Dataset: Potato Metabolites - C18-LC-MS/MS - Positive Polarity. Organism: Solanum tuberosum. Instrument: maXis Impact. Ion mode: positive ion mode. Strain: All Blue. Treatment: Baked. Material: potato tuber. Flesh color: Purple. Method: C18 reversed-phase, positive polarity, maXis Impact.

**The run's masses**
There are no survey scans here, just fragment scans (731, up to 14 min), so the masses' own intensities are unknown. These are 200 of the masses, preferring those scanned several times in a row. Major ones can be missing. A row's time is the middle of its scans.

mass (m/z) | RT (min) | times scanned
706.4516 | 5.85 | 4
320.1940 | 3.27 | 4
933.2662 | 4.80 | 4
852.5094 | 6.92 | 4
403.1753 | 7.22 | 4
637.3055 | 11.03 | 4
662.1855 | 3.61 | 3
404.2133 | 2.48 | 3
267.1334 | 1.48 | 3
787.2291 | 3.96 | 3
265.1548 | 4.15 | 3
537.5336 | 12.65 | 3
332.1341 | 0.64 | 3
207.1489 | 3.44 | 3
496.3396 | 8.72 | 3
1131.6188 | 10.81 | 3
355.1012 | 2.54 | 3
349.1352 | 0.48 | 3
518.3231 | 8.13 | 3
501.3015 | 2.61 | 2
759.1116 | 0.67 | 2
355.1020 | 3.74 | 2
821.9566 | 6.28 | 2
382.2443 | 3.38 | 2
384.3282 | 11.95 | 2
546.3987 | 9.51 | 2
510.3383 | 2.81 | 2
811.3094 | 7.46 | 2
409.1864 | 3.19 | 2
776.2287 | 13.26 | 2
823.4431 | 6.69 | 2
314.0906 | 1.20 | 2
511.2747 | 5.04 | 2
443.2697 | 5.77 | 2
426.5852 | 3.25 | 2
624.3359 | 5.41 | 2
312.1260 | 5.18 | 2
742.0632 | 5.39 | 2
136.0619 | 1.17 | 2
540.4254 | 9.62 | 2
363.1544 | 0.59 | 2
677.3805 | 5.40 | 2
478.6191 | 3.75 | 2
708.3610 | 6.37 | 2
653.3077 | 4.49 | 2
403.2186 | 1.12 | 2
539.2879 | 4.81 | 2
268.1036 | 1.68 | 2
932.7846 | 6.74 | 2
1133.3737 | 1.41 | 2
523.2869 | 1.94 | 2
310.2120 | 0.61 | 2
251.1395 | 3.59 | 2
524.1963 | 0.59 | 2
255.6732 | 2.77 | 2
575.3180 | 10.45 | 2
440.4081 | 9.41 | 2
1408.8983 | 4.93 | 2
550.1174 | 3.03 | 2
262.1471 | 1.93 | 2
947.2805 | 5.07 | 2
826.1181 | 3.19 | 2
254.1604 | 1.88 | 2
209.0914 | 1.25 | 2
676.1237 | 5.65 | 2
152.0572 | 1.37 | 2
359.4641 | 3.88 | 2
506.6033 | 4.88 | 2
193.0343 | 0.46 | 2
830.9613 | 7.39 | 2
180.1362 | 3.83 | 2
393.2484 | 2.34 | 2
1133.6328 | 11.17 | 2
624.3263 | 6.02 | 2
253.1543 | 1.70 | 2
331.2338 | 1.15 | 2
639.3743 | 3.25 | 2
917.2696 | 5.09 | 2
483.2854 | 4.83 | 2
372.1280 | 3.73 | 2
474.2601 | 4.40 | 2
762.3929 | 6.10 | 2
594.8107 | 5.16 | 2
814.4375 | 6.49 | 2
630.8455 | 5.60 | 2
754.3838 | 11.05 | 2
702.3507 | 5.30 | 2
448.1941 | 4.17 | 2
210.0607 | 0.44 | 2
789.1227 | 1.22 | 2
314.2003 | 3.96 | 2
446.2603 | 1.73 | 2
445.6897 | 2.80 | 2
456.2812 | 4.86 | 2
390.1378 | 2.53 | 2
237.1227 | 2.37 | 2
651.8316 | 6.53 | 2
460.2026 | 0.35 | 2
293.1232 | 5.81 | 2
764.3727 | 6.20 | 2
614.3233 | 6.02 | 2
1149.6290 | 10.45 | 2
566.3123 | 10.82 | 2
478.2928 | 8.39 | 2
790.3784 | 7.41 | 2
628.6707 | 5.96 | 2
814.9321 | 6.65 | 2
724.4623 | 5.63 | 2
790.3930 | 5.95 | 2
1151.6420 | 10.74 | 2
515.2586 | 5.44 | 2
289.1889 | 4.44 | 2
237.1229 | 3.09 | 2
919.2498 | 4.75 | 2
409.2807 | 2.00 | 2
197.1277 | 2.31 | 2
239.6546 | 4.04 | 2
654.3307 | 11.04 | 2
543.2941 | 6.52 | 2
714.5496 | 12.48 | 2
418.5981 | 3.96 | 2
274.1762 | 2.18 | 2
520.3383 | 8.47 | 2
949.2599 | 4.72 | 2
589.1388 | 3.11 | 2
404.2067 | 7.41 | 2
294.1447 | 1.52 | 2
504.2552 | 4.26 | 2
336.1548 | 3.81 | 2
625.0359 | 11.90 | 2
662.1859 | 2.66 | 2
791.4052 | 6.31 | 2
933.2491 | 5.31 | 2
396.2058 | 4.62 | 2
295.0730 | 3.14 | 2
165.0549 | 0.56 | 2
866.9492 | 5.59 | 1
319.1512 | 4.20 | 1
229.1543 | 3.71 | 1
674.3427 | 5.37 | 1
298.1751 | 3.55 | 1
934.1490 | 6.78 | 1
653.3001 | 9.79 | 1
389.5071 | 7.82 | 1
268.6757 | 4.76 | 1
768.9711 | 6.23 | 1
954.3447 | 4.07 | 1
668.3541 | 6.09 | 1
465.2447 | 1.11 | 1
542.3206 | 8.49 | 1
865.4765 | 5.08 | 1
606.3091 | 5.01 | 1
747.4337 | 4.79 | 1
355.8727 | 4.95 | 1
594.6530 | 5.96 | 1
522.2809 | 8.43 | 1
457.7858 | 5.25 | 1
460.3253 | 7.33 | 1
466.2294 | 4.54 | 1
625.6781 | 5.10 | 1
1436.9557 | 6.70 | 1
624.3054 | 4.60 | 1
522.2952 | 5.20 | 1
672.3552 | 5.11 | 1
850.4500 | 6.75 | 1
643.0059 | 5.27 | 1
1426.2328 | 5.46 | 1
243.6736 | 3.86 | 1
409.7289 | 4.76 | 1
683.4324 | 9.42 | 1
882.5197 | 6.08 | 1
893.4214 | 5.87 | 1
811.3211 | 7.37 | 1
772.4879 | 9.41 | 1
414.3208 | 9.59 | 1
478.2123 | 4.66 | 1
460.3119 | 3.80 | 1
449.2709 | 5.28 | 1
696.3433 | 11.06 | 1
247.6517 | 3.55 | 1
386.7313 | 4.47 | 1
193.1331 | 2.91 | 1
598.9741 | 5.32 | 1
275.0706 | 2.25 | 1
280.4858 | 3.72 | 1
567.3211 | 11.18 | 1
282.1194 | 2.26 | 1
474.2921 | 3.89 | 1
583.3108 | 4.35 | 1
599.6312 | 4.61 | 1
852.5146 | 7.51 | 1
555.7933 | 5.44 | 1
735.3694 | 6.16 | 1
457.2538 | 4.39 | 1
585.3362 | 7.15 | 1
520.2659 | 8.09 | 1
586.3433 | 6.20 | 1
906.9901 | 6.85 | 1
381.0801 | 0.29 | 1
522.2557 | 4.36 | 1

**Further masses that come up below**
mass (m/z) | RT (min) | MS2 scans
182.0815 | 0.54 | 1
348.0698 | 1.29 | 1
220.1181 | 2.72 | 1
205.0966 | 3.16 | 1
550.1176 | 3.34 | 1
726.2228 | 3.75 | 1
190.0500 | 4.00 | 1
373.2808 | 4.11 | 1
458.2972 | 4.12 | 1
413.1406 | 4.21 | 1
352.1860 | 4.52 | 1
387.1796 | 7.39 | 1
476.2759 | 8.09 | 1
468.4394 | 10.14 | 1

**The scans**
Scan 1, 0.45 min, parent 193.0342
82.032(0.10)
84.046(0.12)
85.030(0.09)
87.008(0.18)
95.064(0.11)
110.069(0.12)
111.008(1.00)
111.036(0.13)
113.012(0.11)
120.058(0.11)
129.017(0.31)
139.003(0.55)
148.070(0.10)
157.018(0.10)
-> Likely Citric acid, O=C(O)CC(O)(CC(=O)O)C(=O)O (C6H8O7, [M+H]+). Class: Carboxylic acids and derivatives. This scan alone may not settle the call.
Ranked candidates for C6H8O7 [M+H]+:
0.81 Citric acid, O=C(O)CC(O)(CC(=O)O)C(=O)O
0.19 something else
Fragment ions:
129.017 C5H5O4+ (loss of CH2O2 + H2O)
111.008 C5H3O3+
87.008 C3H3O3+

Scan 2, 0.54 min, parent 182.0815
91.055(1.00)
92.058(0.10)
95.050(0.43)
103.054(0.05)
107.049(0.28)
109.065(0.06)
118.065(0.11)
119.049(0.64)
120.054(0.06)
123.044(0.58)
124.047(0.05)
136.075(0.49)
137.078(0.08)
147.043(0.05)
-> C9H11NO3, seen as [M+H]+. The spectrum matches Tyrosine, NC(Cc1ccc(O)cc1)C(=O)O (MSI level 2).
Fragment ions:
136.075 C8H10NO+ tyrosine immonium
123.044 C7H7O2+ (loss of C2H5NO)
119.049 C8H7O+ (loss of CH5NO2)
107.049 C7H7O+ hydroxybenzyl
95.050 C6H7O+ (loss of C3H5NO2)
91.055 C7H7+ benzyl/tropylium

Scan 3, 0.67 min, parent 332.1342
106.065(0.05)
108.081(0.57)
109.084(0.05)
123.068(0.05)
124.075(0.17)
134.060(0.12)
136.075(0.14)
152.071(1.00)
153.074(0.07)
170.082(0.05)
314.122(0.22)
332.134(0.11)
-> Tentatively Pyridoxine + O-Hex, Cc1ncc(COC2OC(CO)C(O)C(O)C2O)c(CO)c1O or a related isomer (C14H21NO8, [M+H]+).
Ranked candidates for C14H21NO8 [M+H]+:
0.24 Pyridoxine + O-Hex, Cc1ncc(COC2OC(CO)C(O)C(O)C2O)c(CO)c1O
0.06 Cc1ncc(COCC2OC(O)C(O)C(O)C2O)c(CO)c1O
0.04 Cc1ncc(COC2(CO)OC(CO)C(O)C2O)c(CO)c1O
0.66 something else
Fragment ions:
332.134 precursor
314.122 C14H20NO7+ (loss of H2O)
170.082 C8H12NO3+
152.071 C8H10NO2+
136.075 C8H10NO+
134.060 C8H8NO+
124.075 C7H10NO+
108.081 C7H10N+
106.065 C7H8N+

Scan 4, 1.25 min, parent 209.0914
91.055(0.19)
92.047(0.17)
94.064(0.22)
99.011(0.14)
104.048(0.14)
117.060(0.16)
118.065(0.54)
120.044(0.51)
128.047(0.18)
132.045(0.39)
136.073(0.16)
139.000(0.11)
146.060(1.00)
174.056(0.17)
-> Formula C10H12N2O3, ion [M+H]+. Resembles Kynurenine (Nc1ccccc1C(=O)CC(N)C(=O)O) but not peak for peak; possibly an isomer. Compound class: Organic oxygen compounds > Organooxygen compounds.
Fragment ions:
146.060 C9H8NO+ (loss of CH5NO2)
132.045 C8H6NO+ (loss of C2H7NO2)
120.044 C7H6NO+ (loss of C3H7NO2)
118.065 C8H8N+ (loss of C2H5NO3)
104.048 C7H6N+
94.064 C6H8N+
91.055 C7H7+

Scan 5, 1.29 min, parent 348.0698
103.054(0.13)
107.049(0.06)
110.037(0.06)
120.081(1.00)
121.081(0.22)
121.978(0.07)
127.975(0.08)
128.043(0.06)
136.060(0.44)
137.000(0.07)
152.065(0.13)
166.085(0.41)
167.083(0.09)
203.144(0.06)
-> Tentatively 3'-AMP, Nc1ncnc2c1ncn2C1OC(CO)C(OP(=O)(O)O)C1O or a related isomer (C10H14N5O7P, [M+H]+). This scan alone may not settle the call.
Fragment ions:
167.083 C8H11N2O2+
136.060 C4H10NO4+

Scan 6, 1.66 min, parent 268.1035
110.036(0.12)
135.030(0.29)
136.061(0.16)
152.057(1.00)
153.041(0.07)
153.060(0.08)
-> Tentative: 2'-Deoxyguanosine (C10H13N5O4, [M+H]+), Nc1nc(=O)c2ncn(C3CC(O)C(CO)O3)c2[nH]1, or a close isomer.
Fragment ions:
152.057 C5H6N5O+
135.030 C5H3N4O+

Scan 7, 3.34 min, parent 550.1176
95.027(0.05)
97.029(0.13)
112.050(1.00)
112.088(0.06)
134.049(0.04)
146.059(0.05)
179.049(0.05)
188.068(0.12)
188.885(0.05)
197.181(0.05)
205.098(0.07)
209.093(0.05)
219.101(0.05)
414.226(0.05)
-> Tentatively Nc1ccn(C2OC(COP(=O)(O)OC3C(O)C(CO)OC3n3ccc(=O)[nH]c3=O)C(O)C2O)c(=O)n1 or a related isomer (C18H24N5O13P, [M+H]+). Class: Pyrimidine nucleotides. This scan alone may not settle the call.
Fragment ions:
112.050 C4H6N3O+
97.029 C5H5O2+

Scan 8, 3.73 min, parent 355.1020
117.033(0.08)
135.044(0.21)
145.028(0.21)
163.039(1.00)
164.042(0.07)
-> Level 2: Chlorogenic Acid | C16H18O9 | [M+H]+ | O=C(C=Cc1ccc(O)c(O)c1)OC1CC(O)(C(=O)O)CC(O)C1O Could also be Cryptochlorogenic acid (O=C(C=Cc1ccc(O)c(O)c1)OC1C(O)CC(O)(C(=O)O)CC1O). (Organic oxygen compounds / Organooxygen compounds).
Fragment ions:
163.039 C9H7O3+
145.028 C9H5O2+
135.044 C8H7O2+
117.033 C8H5O+

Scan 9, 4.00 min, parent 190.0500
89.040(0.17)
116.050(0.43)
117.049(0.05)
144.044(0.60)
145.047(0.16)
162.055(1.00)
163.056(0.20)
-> Likely Kynurenic acid, O=C(O)c1cc(=O)c2ccccc2[nH]1 (C10H7NO3, [M+H]+). Class: Quinolines and derivatives.
Ranked candidates for C10H7NO3 [M+H]+:
0.86 Kynurenic acid, O=C(O)c1cc(=O)c2ccccc2[nH]1
0.14 something else
Fragment ions:
162.055 C9H8NO2+ (loss of CO)
144.044 C9H6NO+ (loss of CH2O2)
116.050 C8H6N+ (loss of C2H2O3)
89.040 C7H5+

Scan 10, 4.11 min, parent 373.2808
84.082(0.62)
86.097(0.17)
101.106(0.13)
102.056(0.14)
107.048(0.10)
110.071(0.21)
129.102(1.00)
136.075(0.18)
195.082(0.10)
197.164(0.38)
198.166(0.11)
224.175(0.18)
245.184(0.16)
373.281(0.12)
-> Tentatively Leu-Lys-Leu, CC(C)CC(N)C(=O)NC(CCCCN)C(=O)NC(CC(C)C)C(=O)O or a related isomer (C18H36N4O4, [M+H]+). This scan alone may not settle the call.
Fragment ions:
373.281 precursor
245.184 C12H25N2O3+
224.175 C12H22N3O+
197.164 C11H21N2O+
195.082 C14H11O+
136.075 C8H10NO+
110.071 C5H8N3+
102.056 C4H8NO2+
86.097 C5H12N+
84.082 C5H10N+

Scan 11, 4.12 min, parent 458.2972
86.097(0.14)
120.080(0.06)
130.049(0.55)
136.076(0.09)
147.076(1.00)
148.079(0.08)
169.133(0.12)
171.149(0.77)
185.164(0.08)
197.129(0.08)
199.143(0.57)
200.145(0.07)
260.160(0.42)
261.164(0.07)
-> Tentatively CCC(C)C(NC(=O)C(NC(=O)C(N)C(C)C)C(C)C)C(=O)NC(CCC(N)=O)C(=O)O or a related isomer (C21H39N5O6, [M+H]+).
Fragment ions:
260.160 C11H22N3O4+
199.143 C10H19N2O2+
197.129 C10H17N2O2+
185.164 C10H21N2O+
171.149 C9H19N2O+
169.133 C9H17N2O+
147.076 C5H11N2O3+
136.076 C8H10NO+
130.049 C5H8NO3+
86.097 C5H12N+

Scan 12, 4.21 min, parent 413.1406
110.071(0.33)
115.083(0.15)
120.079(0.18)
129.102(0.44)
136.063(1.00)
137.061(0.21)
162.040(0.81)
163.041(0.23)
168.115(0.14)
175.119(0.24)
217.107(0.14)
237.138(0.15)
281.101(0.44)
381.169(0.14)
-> Tentatively N6-Threonylcarbamoyladenosine, CC(O)C(NC(=O)Nc1ncnc2c1ncn2C1OC(CO)C(O)C1O)C(=O)O (C15H20N6O8, [M+H]+). Class: Purine nucleosides.
Ranked candidates for C15H20N6O8 [M+H]+:
0.51 N6-Threonylcarbamoyladenosine, CC(O)C(NC(=O)Nc1ncnc2c1ncn2C1OC(CO)C(O)C1O)C(=O)O
0.05 CC(O)C(NC(=O)Nc1ncnc2c1ncn2C1(CO)OCC(O)C1O)C(=O)O
0.03 CC(O)C(N)C(=O)OC(=O)Nc1ncnc2c1ncn2C1OC(CO)C(O)C1O
0.41 something else
Fragment ions:
175.119 C6H15N4O2+
110.071 C5H8N3+

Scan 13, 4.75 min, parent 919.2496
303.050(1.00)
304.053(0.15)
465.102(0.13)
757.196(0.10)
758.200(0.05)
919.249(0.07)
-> Tentatively Delphinidin-3-coumaroyl rutinoside-5-glucoside, CC1OC(OCC2OC(Oc3cc4c(OC5OC(CO)C(O)C(O)C5O)cc(O)cc4[o+]c3-c3cc(O)c(O)c(O)c3)C(O)C(O)C2O)C(O)C(O)C1OC(=O)C=Cc1ccc(O)cc1 or a related isomer (C42H47O23, [M]+).
Fragment ions:
919.249 precursor
757.196 C36H37O18+
465.102 C21H21O12+
303.050 C15H11O7+

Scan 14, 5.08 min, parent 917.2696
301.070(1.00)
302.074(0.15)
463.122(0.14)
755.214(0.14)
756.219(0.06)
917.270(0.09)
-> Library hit: COc1cc(-c2[o+]c3cccc(OC4OC(CO)C(O)C(O)C4O)c3cc2OC2OC(COC3OC(C)C(OC(=O)C=Cc4ccc(O)cc4)C(O)C3O)C(O)C(O)C2O)cc(O)c1O; C43H49O22; [M]+. Isomers are not excluded.
Fragment ions:
917.270 precursor
755.214 C37H39O17+
463.122 C22H23O11+
301.070 C16H13O6+

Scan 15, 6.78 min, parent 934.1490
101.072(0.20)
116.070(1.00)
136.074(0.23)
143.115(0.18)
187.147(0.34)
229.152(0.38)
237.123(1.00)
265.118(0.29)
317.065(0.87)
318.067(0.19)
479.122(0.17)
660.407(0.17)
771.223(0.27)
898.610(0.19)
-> Tentatively 3-Hydroxy-3-methylglutaryl-CoA, CC(O)(CC(=O)O)CC(=O)SCCNC(=O)CCNC(=O)C(O)C(C)(C)COP(=O)(O)OP(=O)(O)OCC1OC(n2cnc3c(N)ncnc32)C(O)C1OP(=O)(O)O (C27H44N7O20P3S, [M+Na]+). This scan alone may not settle the call.
Ranked candidates for C27H44N7O20P3S [M+Na]+:
0.52 3-Hydroxy-3-methylglutaryl-CoA, CC(O)(CC(=O)O)CC(=O)SCCNC(=O)CCNC(=O)C(O)C(C)(C)COP(=O)(O)OP(=O)(O)OCC1OC(n2cnc3c(N)ncnc32)C(O)C1OP(=O)(O)O
0.48 something else
Fragment ions:
116.070 C5H10NO2+
101.072 C4H9N2O+

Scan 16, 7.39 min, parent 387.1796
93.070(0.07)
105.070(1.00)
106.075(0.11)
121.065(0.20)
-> Tentatively Cc1ccc(C2OC3COC(c4ccc(C)cc4)OC3C(C(O)CO)O2)cc1 (C22H26O6, [M+H]+).
Ranked candidates for C22H26O6 [M+H]+:
0.51 Cc1ccc(C2OC3COC(c4ccc(C)cc4)OC3C(C(O)CO)O2)cc1
0.05 Cc1ccc(C2OCC(C3OC(c4ccc(C)cc4)OC3C(O)CO)O2)cc1
0.04 Cc1ccc(C2OCC(C(O)C(O)C3COC(c4ccc(C)cc4)O3)O2)cc1
0.40 something else
Fragment ions:
121.065 C8H9O+
105.070 C8H9+
93.070 C7H9+

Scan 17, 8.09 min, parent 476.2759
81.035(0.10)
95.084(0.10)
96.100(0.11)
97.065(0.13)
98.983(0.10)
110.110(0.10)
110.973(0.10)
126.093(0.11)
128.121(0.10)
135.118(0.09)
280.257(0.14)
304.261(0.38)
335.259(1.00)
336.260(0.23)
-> lysophosphatidylethanolamine; LPE 18:3; C23H42NO7P; [M+H]+.
Fragment ions:
335.259 C21H35O3+
126.093 C7H12NO+
98.983 H4O4P+
97.065 C6H9O+

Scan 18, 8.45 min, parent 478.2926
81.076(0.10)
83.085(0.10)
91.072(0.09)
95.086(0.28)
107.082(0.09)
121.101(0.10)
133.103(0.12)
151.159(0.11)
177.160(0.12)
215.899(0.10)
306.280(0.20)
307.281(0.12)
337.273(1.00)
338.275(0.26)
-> Lipid: LPE 18:2 (C23H44NO7P, [M+H]+).
Fragment ions:
337.273 C21H37O3+
306.280 C20H36NO+
121.101 C9H13+
95.086 C7H11+
83.085 C6H11+

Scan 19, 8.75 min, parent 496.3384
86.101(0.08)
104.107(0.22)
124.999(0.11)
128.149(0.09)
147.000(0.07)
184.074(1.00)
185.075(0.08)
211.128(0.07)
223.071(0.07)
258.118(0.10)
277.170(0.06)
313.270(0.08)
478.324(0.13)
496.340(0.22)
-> LPC 16:0, C24H50NO7P, [M+H]+; lysophosphatidylcholine by its class-specific fragments.
Fragment ions:
496.340 precursor
223.071 C8H16O5P+
184.074 C5H15NO4P+
124.999 C2H6O4P+
104.107 C5H14NO+

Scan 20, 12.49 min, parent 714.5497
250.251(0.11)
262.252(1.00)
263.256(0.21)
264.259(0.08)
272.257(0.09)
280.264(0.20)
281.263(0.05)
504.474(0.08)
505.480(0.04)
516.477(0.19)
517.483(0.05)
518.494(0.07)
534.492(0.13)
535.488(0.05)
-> Tentatively the lipid HexCer 34:2;O3 (C40H75NO9, [M+H]+).
Fragment ions:
535.488 C38H63O+
534.492 C34H64NO3+
518.494 C34H64NO2+
516.477 C34H62NO2+
505.480 C37H61+
504.474 C33H62NO2+
280.264 C18H34NO+
272.257 C16H34NO2+
262.252 C18H32N+
250.251 C17H32N+

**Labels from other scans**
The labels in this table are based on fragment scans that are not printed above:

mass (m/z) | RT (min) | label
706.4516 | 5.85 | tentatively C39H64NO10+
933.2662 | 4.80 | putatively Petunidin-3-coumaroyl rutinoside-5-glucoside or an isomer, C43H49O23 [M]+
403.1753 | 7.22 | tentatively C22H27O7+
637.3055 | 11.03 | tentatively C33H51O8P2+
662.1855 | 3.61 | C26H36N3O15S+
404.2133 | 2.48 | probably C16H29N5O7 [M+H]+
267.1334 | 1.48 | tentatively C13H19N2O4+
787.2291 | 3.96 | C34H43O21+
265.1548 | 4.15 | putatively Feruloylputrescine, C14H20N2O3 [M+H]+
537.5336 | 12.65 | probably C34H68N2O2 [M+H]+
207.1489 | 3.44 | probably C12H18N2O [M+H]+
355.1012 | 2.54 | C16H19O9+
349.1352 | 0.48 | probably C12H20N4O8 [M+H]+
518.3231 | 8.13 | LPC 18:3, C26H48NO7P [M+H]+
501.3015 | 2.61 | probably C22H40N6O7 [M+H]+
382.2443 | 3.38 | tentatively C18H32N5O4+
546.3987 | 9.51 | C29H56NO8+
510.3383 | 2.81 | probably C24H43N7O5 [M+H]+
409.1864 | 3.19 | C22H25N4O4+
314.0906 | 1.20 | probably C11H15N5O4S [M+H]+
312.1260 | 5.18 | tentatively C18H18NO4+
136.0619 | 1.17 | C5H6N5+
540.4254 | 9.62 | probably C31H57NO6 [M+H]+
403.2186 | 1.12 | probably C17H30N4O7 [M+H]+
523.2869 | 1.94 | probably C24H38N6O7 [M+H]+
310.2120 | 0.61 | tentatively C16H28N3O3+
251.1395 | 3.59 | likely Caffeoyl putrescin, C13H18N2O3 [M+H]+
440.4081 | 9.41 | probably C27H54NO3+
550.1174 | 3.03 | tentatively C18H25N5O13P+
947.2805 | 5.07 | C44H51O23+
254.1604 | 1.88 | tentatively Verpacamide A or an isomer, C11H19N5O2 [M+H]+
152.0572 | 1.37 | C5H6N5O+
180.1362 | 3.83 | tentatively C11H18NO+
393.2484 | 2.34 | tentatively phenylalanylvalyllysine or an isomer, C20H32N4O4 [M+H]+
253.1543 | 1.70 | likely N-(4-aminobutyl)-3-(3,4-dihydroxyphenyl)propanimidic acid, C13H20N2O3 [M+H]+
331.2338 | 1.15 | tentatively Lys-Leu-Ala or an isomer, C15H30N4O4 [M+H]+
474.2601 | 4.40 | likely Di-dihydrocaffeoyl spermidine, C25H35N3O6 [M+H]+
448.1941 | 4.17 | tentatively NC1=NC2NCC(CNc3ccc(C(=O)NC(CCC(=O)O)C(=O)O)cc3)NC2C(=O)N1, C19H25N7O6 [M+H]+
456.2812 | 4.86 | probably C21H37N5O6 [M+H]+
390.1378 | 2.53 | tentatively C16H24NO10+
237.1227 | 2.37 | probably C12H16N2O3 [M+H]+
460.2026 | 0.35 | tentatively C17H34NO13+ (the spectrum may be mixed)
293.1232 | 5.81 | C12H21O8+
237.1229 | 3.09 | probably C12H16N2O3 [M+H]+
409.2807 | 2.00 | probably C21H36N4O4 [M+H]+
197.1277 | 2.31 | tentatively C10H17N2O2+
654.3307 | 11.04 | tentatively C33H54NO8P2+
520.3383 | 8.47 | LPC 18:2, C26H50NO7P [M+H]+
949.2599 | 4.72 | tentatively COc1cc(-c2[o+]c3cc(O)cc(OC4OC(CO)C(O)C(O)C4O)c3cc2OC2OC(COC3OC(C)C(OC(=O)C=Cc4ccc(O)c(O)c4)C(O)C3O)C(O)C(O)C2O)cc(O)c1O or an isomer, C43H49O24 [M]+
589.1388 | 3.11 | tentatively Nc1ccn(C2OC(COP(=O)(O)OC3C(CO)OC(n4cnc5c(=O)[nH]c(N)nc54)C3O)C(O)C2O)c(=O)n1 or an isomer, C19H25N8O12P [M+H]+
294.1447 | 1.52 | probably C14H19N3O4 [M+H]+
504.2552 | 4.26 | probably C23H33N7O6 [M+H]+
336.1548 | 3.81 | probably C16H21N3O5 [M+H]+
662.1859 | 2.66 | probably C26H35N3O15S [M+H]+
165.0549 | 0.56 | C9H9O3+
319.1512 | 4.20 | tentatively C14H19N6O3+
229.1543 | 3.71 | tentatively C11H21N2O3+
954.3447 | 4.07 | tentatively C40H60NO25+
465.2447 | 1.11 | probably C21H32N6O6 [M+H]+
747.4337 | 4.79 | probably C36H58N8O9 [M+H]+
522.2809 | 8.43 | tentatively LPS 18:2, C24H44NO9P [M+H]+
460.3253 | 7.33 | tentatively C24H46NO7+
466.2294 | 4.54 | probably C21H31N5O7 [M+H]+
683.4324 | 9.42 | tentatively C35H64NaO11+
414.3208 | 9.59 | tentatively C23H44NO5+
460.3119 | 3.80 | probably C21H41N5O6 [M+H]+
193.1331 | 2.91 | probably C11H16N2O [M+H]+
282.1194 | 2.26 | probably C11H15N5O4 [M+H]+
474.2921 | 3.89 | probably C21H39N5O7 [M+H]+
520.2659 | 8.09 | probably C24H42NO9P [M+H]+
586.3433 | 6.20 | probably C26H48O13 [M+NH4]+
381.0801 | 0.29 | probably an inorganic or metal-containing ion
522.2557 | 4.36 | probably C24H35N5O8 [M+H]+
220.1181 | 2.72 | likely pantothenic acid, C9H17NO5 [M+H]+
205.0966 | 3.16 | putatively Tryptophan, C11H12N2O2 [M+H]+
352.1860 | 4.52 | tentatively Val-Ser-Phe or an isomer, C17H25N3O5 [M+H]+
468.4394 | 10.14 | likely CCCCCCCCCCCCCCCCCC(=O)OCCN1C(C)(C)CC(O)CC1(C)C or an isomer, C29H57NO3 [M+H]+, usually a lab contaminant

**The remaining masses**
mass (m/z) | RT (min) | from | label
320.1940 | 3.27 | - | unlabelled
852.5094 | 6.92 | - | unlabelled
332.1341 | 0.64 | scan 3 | tentatively Pyridoxine + O-Hex or an isomer, C14H21NO8 [M+H]+
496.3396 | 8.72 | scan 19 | LPC 16:0, C24H50NO7P [M+H]+
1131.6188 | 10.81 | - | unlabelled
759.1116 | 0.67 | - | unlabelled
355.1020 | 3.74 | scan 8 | putatively Chlorogenic Acid or an isomer, C16H18O9 [M+H]+
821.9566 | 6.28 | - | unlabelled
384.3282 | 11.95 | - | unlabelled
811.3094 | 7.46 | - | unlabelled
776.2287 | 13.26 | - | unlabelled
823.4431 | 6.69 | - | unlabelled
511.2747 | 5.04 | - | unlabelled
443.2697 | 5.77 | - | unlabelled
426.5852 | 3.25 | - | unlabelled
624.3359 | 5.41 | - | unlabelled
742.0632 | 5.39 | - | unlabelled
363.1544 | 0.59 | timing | probably [2M+H]+ of the molecule that gives 182.0815 (putatively Tyrosine)
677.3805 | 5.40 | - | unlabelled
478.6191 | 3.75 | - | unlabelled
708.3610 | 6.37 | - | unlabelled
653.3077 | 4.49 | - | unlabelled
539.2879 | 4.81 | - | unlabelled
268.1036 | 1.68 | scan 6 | tentatively 2'-Deoxyguanosine or an isomer, C10H13N5O4 [M+H]+
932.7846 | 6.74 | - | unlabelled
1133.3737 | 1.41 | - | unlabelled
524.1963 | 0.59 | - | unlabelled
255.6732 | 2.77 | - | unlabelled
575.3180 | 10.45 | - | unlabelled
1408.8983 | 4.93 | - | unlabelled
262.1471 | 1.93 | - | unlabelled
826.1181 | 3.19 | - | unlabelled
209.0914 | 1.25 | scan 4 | tentatively Kynurenine or an isomer, C10H12N2O3 [M+H]+
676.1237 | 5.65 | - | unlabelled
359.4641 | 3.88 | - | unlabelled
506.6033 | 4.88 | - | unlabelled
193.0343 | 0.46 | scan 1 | likely Citric acid, C6H8O7 [M+H]+
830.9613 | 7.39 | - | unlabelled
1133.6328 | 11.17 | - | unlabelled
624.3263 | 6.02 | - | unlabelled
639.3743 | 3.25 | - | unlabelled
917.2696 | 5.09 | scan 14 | putatively COc1cc(-c2[o+]c3cccc(OC4OC(CO)C(O)C(O)C4O)c3cc2OC2OC(COC3OC(C)C(OC(=O)C=Cc4ccc(O)cc4)C(O)C3O)C(O)C(O)C2O)cc(O)c1O or an isomer, C43H49O22 [M]+
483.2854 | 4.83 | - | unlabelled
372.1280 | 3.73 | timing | probably [M+NH4]+ of the molecule that gives 355.1020 (putatively Chlorogenic Acid or an isomer)
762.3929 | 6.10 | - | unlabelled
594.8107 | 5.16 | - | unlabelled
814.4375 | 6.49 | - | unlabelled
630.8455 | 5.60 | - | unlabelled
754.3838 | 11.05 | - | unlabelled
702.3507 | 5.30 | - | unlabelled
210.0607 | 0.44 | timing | probably [M+NH4]+ of the molecule that gives 193.0343 (likely Citric acid)
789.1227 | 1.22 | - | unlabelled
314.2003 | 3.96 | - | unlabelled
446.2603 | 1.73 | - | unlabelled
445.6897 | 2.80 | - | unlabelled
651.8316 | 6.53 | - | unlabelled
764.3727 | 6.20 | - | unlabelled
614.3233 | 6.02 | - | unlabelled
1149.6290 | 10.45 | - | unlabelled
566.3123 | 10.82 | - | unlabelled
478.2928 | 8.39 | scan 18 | LPE 18:2, C23H44NO7P [M+H]+
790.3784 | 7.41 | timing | probably [2M+NH4]+ of the molecule that gives 387.1796 (C22H26O6)
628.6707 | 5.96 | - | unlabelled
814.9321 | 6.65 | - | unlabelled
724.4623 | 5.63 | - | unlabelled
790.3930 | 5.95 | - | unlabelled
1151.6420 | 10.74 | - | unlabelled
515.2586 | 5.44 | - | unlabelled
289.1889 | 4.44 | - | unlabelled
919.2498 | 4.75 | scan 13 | tentatively Delphinidin-3-coumaroyl rutinoside-5-glucoside or an isomer, C42H47O23 [M]+
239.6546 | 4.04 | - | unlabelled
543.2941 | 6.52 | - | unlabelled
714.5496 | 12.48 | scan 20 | tentatively HexCer 34:2;O3, C40H75NO9 [M+H]+
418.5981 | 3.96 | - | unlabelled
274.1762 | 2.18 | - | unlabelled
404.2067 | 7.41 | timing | probably [M+NH4]+ of the molecule that gives 387.1796 (C22H26O6)
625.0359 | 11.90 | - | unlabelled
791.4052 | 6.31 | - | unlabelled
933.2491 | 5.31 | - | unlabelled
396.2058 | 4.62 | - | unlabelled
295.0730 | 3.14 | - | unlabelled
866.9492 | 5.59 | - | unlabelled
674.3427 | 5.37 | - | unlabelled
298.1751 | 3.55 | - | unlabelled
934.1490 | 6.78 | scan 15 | tentatively 3-Hydroxy-3-methylglutaryl-CoA, C27H44N7O20P3S [M+Na]+
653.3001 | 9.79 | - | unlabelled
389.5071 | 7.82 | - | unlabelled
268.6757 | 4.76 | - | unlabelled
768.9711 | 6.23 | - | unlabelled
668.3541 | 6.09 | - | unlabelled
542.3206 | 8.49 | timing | probably [M+Na]+ of the molecule that gives 520.3383 (LPC 18:2)
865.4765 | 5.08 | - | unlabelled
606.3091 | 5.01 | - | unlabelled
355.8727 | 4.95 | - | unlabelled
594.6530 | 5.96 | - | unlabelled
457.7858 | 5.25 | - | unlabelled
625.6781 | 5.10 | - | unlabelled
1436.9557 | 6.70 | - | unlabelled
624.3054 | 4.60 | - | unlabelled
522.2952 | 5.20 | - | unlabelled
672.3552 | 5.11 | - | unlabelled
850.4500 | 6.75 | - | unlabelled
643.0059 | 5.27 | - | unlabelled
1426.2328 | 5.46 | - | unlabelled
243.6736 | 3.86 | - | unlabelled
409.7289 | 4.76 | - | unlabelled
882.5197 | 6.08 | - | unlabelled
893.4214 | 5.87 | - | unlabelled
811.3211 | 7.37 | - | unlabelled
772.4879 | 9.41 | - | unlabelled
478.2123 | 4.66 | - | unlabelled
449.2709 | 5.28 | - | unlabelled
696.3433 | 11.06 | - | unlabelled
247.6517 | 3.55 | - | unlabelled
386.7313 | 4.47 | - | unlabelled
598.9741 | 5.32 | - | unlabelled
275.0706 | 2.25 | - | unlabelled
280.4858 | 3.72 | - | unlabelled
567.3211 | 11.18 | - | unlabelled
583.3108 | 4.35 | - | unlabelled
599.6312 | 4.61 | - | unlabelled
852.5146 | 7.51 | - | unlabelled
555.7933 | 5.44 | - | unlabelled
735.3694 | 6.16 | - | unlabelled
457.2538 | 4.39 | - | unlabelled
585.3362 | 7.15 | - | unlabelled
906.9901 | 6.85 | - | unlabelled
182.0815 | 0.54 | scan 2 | putatively Tyrosine, C9H11NO3 [M+H]+
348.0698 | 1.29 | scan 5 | tentatively 3'-AMP or an isomer, C10H14N5O7P [M+H]+
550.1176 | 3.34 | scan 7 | tentatively Nc1ccn(C2OC(COP(=O)(O)OC3C(O)C(CO)OC3n3ccc(=O)[nH]c3=O)C(O)C2O)c(=O)n1 or an isomer, C18H24N5O13P [M+H]+
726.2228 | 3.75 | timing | probably [2M+NH4]+ of the molecule that gives 355.1020 (putatively Chlorogenic Acid or an isomer)
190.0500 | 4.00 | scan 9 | likely Kynurenic acid, C10H7NO3 [M+H]+
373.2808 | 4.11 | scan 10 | tentatively Leu-Lys-Leu or an isomer, C18H36N4O4 [M+H]+
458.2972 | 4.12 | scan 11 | tentatively CCC(C)C(NC(=O)C(NC(=O)C(N)C(C)C)C(C)C)C(=O)NC(CCC(N)=O)C(=O)O or an isomer, C21H39N5O6 [M+H]+
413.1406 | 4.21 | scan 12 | tentatively N6-Threonylcarbamoyladenosine, C15H20N6O8 [M+H]+
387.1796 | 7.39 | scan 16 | tentatively Cc1ccc(C2OC3COC(c4ccc(C)cc4)OC3C(C(O)CO)O2)cc1, C22H26O6 [M+H]+
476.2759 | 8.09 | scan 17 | LPE 18:3, C23H42NO7P [M+H]+

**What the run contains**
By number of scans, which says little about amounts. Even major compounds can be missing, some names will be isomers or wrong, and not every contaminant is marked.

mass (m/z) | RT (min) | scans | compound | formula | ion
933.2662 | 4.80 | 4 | putatively Petunidin-3-coumaroyl rutinoside-5-glucoside or an isomer | C43H49O23 | [M]+
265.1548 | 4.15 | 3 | putatively Feruloylputrescine | C14H20N2O3 | [M+H]+
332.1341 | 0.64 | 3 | tentatively Pyridoxine + O-Hex or an isomer | C14H21NO8 | [M+H]+
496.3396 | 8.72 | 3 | LPC 16:0 | C24H50NO7P | [M+H]+
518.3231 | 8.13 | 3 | LPC 18:3 | C26H48NO7P | [M+H]+
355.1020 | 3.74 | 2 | putatively Chlorogenic Acid or an isomer | C16H18O9 | [M+H]+
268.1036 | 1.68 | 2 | tentatively 2'-Deoxyguanosine or an isomer | C10H13N5O4 | [M+H]+
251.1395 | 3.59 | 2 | likely Caffeoyl putrescin | C13H18N2O3 | [M+H]+
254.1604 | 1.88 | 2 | tentatively Verpacamide A or an isomer | C11H19N5O2 | [M+H]+
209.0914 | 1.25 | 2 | tentatively Kynurenine or an isomer | C10H12N2O3 | [M+H]+
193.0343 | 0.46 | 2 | likely Citric acid | C6H8O7 | [M+H]+
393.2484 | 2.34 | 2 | tentatively phenylalanylvalyllysine or an isomer | C20H32N4O4 | [M+H]+
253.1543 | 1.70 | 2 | likely N-(4-aminobutyl)-3-(3,4-dihydroxyphenyl)propanimidic acid | C13H20N2O3 | [M+H]+
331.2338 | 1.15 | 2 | tentatively Lys-Leu-Ala or an isomer | C15H30N4O4 | [M+H]+
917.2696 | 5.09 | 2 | putatively COc1cc(-c2[o+]c3cccc(OC4OC(CO)C(O)C(O)C4O)c3cc2OC2OC(COC3OC(C)C(OC(=O)C=Cc4ccc(O)cc4)C(O)C3O)C(O)C(O)C2O)cc(O)c1O or an isomer | C43H49O22 | [M]+
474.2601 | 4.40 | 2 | likely Di-dihydrocaffeoyl spermidine | C25H35N3O6 | [M+H]+
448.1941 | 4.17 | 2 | tentatively NC1=NC2NCC(CNc3ccc(C(=O)NC(CCC(=O)O)C(=O)O)cc3)NC2C(=O)N1 | C19H25N7O6 | [M+H]+
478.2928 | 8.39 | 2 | LPE 18:2 | C23H44NO7P | [M+H]+
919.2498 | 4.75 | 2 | tentatively Delphinidin-3-coumaroyl rutinoside-5-glucoside or an isomer | C42H47O23 | [M]+
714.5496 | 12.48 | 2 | tentatively HexCer 34:2;O3 | C40H75NO9 | [M+H]+
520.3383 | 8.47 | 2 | LPC 18:2 | C26H50NO7P | [M+H]+
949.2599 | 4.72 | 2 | tentatively COc1cc(-c2[o+]c3cc(O)cc(OC4OC(CO)C(O)C(O)C4O)c3cc2OC2OC(COC3OC(C)C(OC(=O)C=Cc4ccc(O)c(O)c4)C(O)C3O)C(O)C(O)C2O)cc(O)c1O or an isomer | C43H49O24 | [M]+
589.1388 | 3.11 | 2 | tentatively Nc1ccn(C2OC(COP(=O)(O)OC3C(CO)OC(n4cnc5c(=O)[nH]c(N)nc54)C3O)C(O)C2O)c(=O)n1 or an isomer | C19H25N8O12P | [M+H]+
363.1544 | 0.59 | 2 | putatively Tyrosine | C9H11NO3 | probably [2M+H]+
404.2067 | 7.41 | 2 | tentatively Cc1ccc(C2OC3COC(c4ccc(C)cc4)OC3C(C(O)CO)O2)cc1 | C22H26O6 | probably [M+NH4]+
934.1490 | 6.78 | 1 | tentatively 3-Hydroxy-3-methylglutaryl-CoA | C27H44N7O20P3S | [M+Na]+
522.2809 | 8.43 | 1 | tentatively LPS 18:2 | C24H44NO9P | [M+H]+
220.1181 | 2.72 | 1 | likely pantothenic acid | C9H17NO5 | [M+H]+
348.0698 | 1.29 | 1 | tentatively 3'-AMP or an isomer | C10H14N5O7P | [M+H]+
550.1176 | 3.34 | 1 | tentatively Nc1ccn(C2OC(COP(=O)(O)OC3C(O)C(CO)OC3n3ccc(=O)[nH]c3=O)C(O)C2O)c(=O)n1 or an isomer | C18H24N5O13P | [M+H]+
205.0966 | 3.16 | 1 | putatively Tryptophan | C11H12N2O2 | [M+H]+
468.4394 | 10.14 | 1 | likely CCCCCCCCCCCCCCCCCC(=O)OCCN1C(C)(C)CC(O)CC1(C)C or an isomer, usually a lab contaminant | C29H57NO3 | [M+H]+
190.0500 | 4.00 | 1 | likely Kynurenic acid | C10H7NO3 | [M+H]+
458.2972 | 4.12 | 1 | tentatively CCC(C)C(NC(=O)C(NC(=O)C(N)C(C)C)C(C)C)C(=O)NC(CCC(N)=O)C(=O)O or an isomer | C21H39N5O6 | [M+H]+
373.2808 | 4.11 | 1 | tentatively Leu-Lys-Leu or an isomer | C18H36N4O4 | [M+H]+
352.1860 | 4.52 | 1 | tentatively Val-Ser-Phe or an isomer | C17H25N3O5 | [M+H]+
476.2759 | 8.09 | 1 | LPE 18:3 | C23H42NO7P | [M+H]+
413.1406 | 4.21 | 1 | tentatively N6-Threonylcarbamoyladenosine | C15H20N6O8 | [M+H]+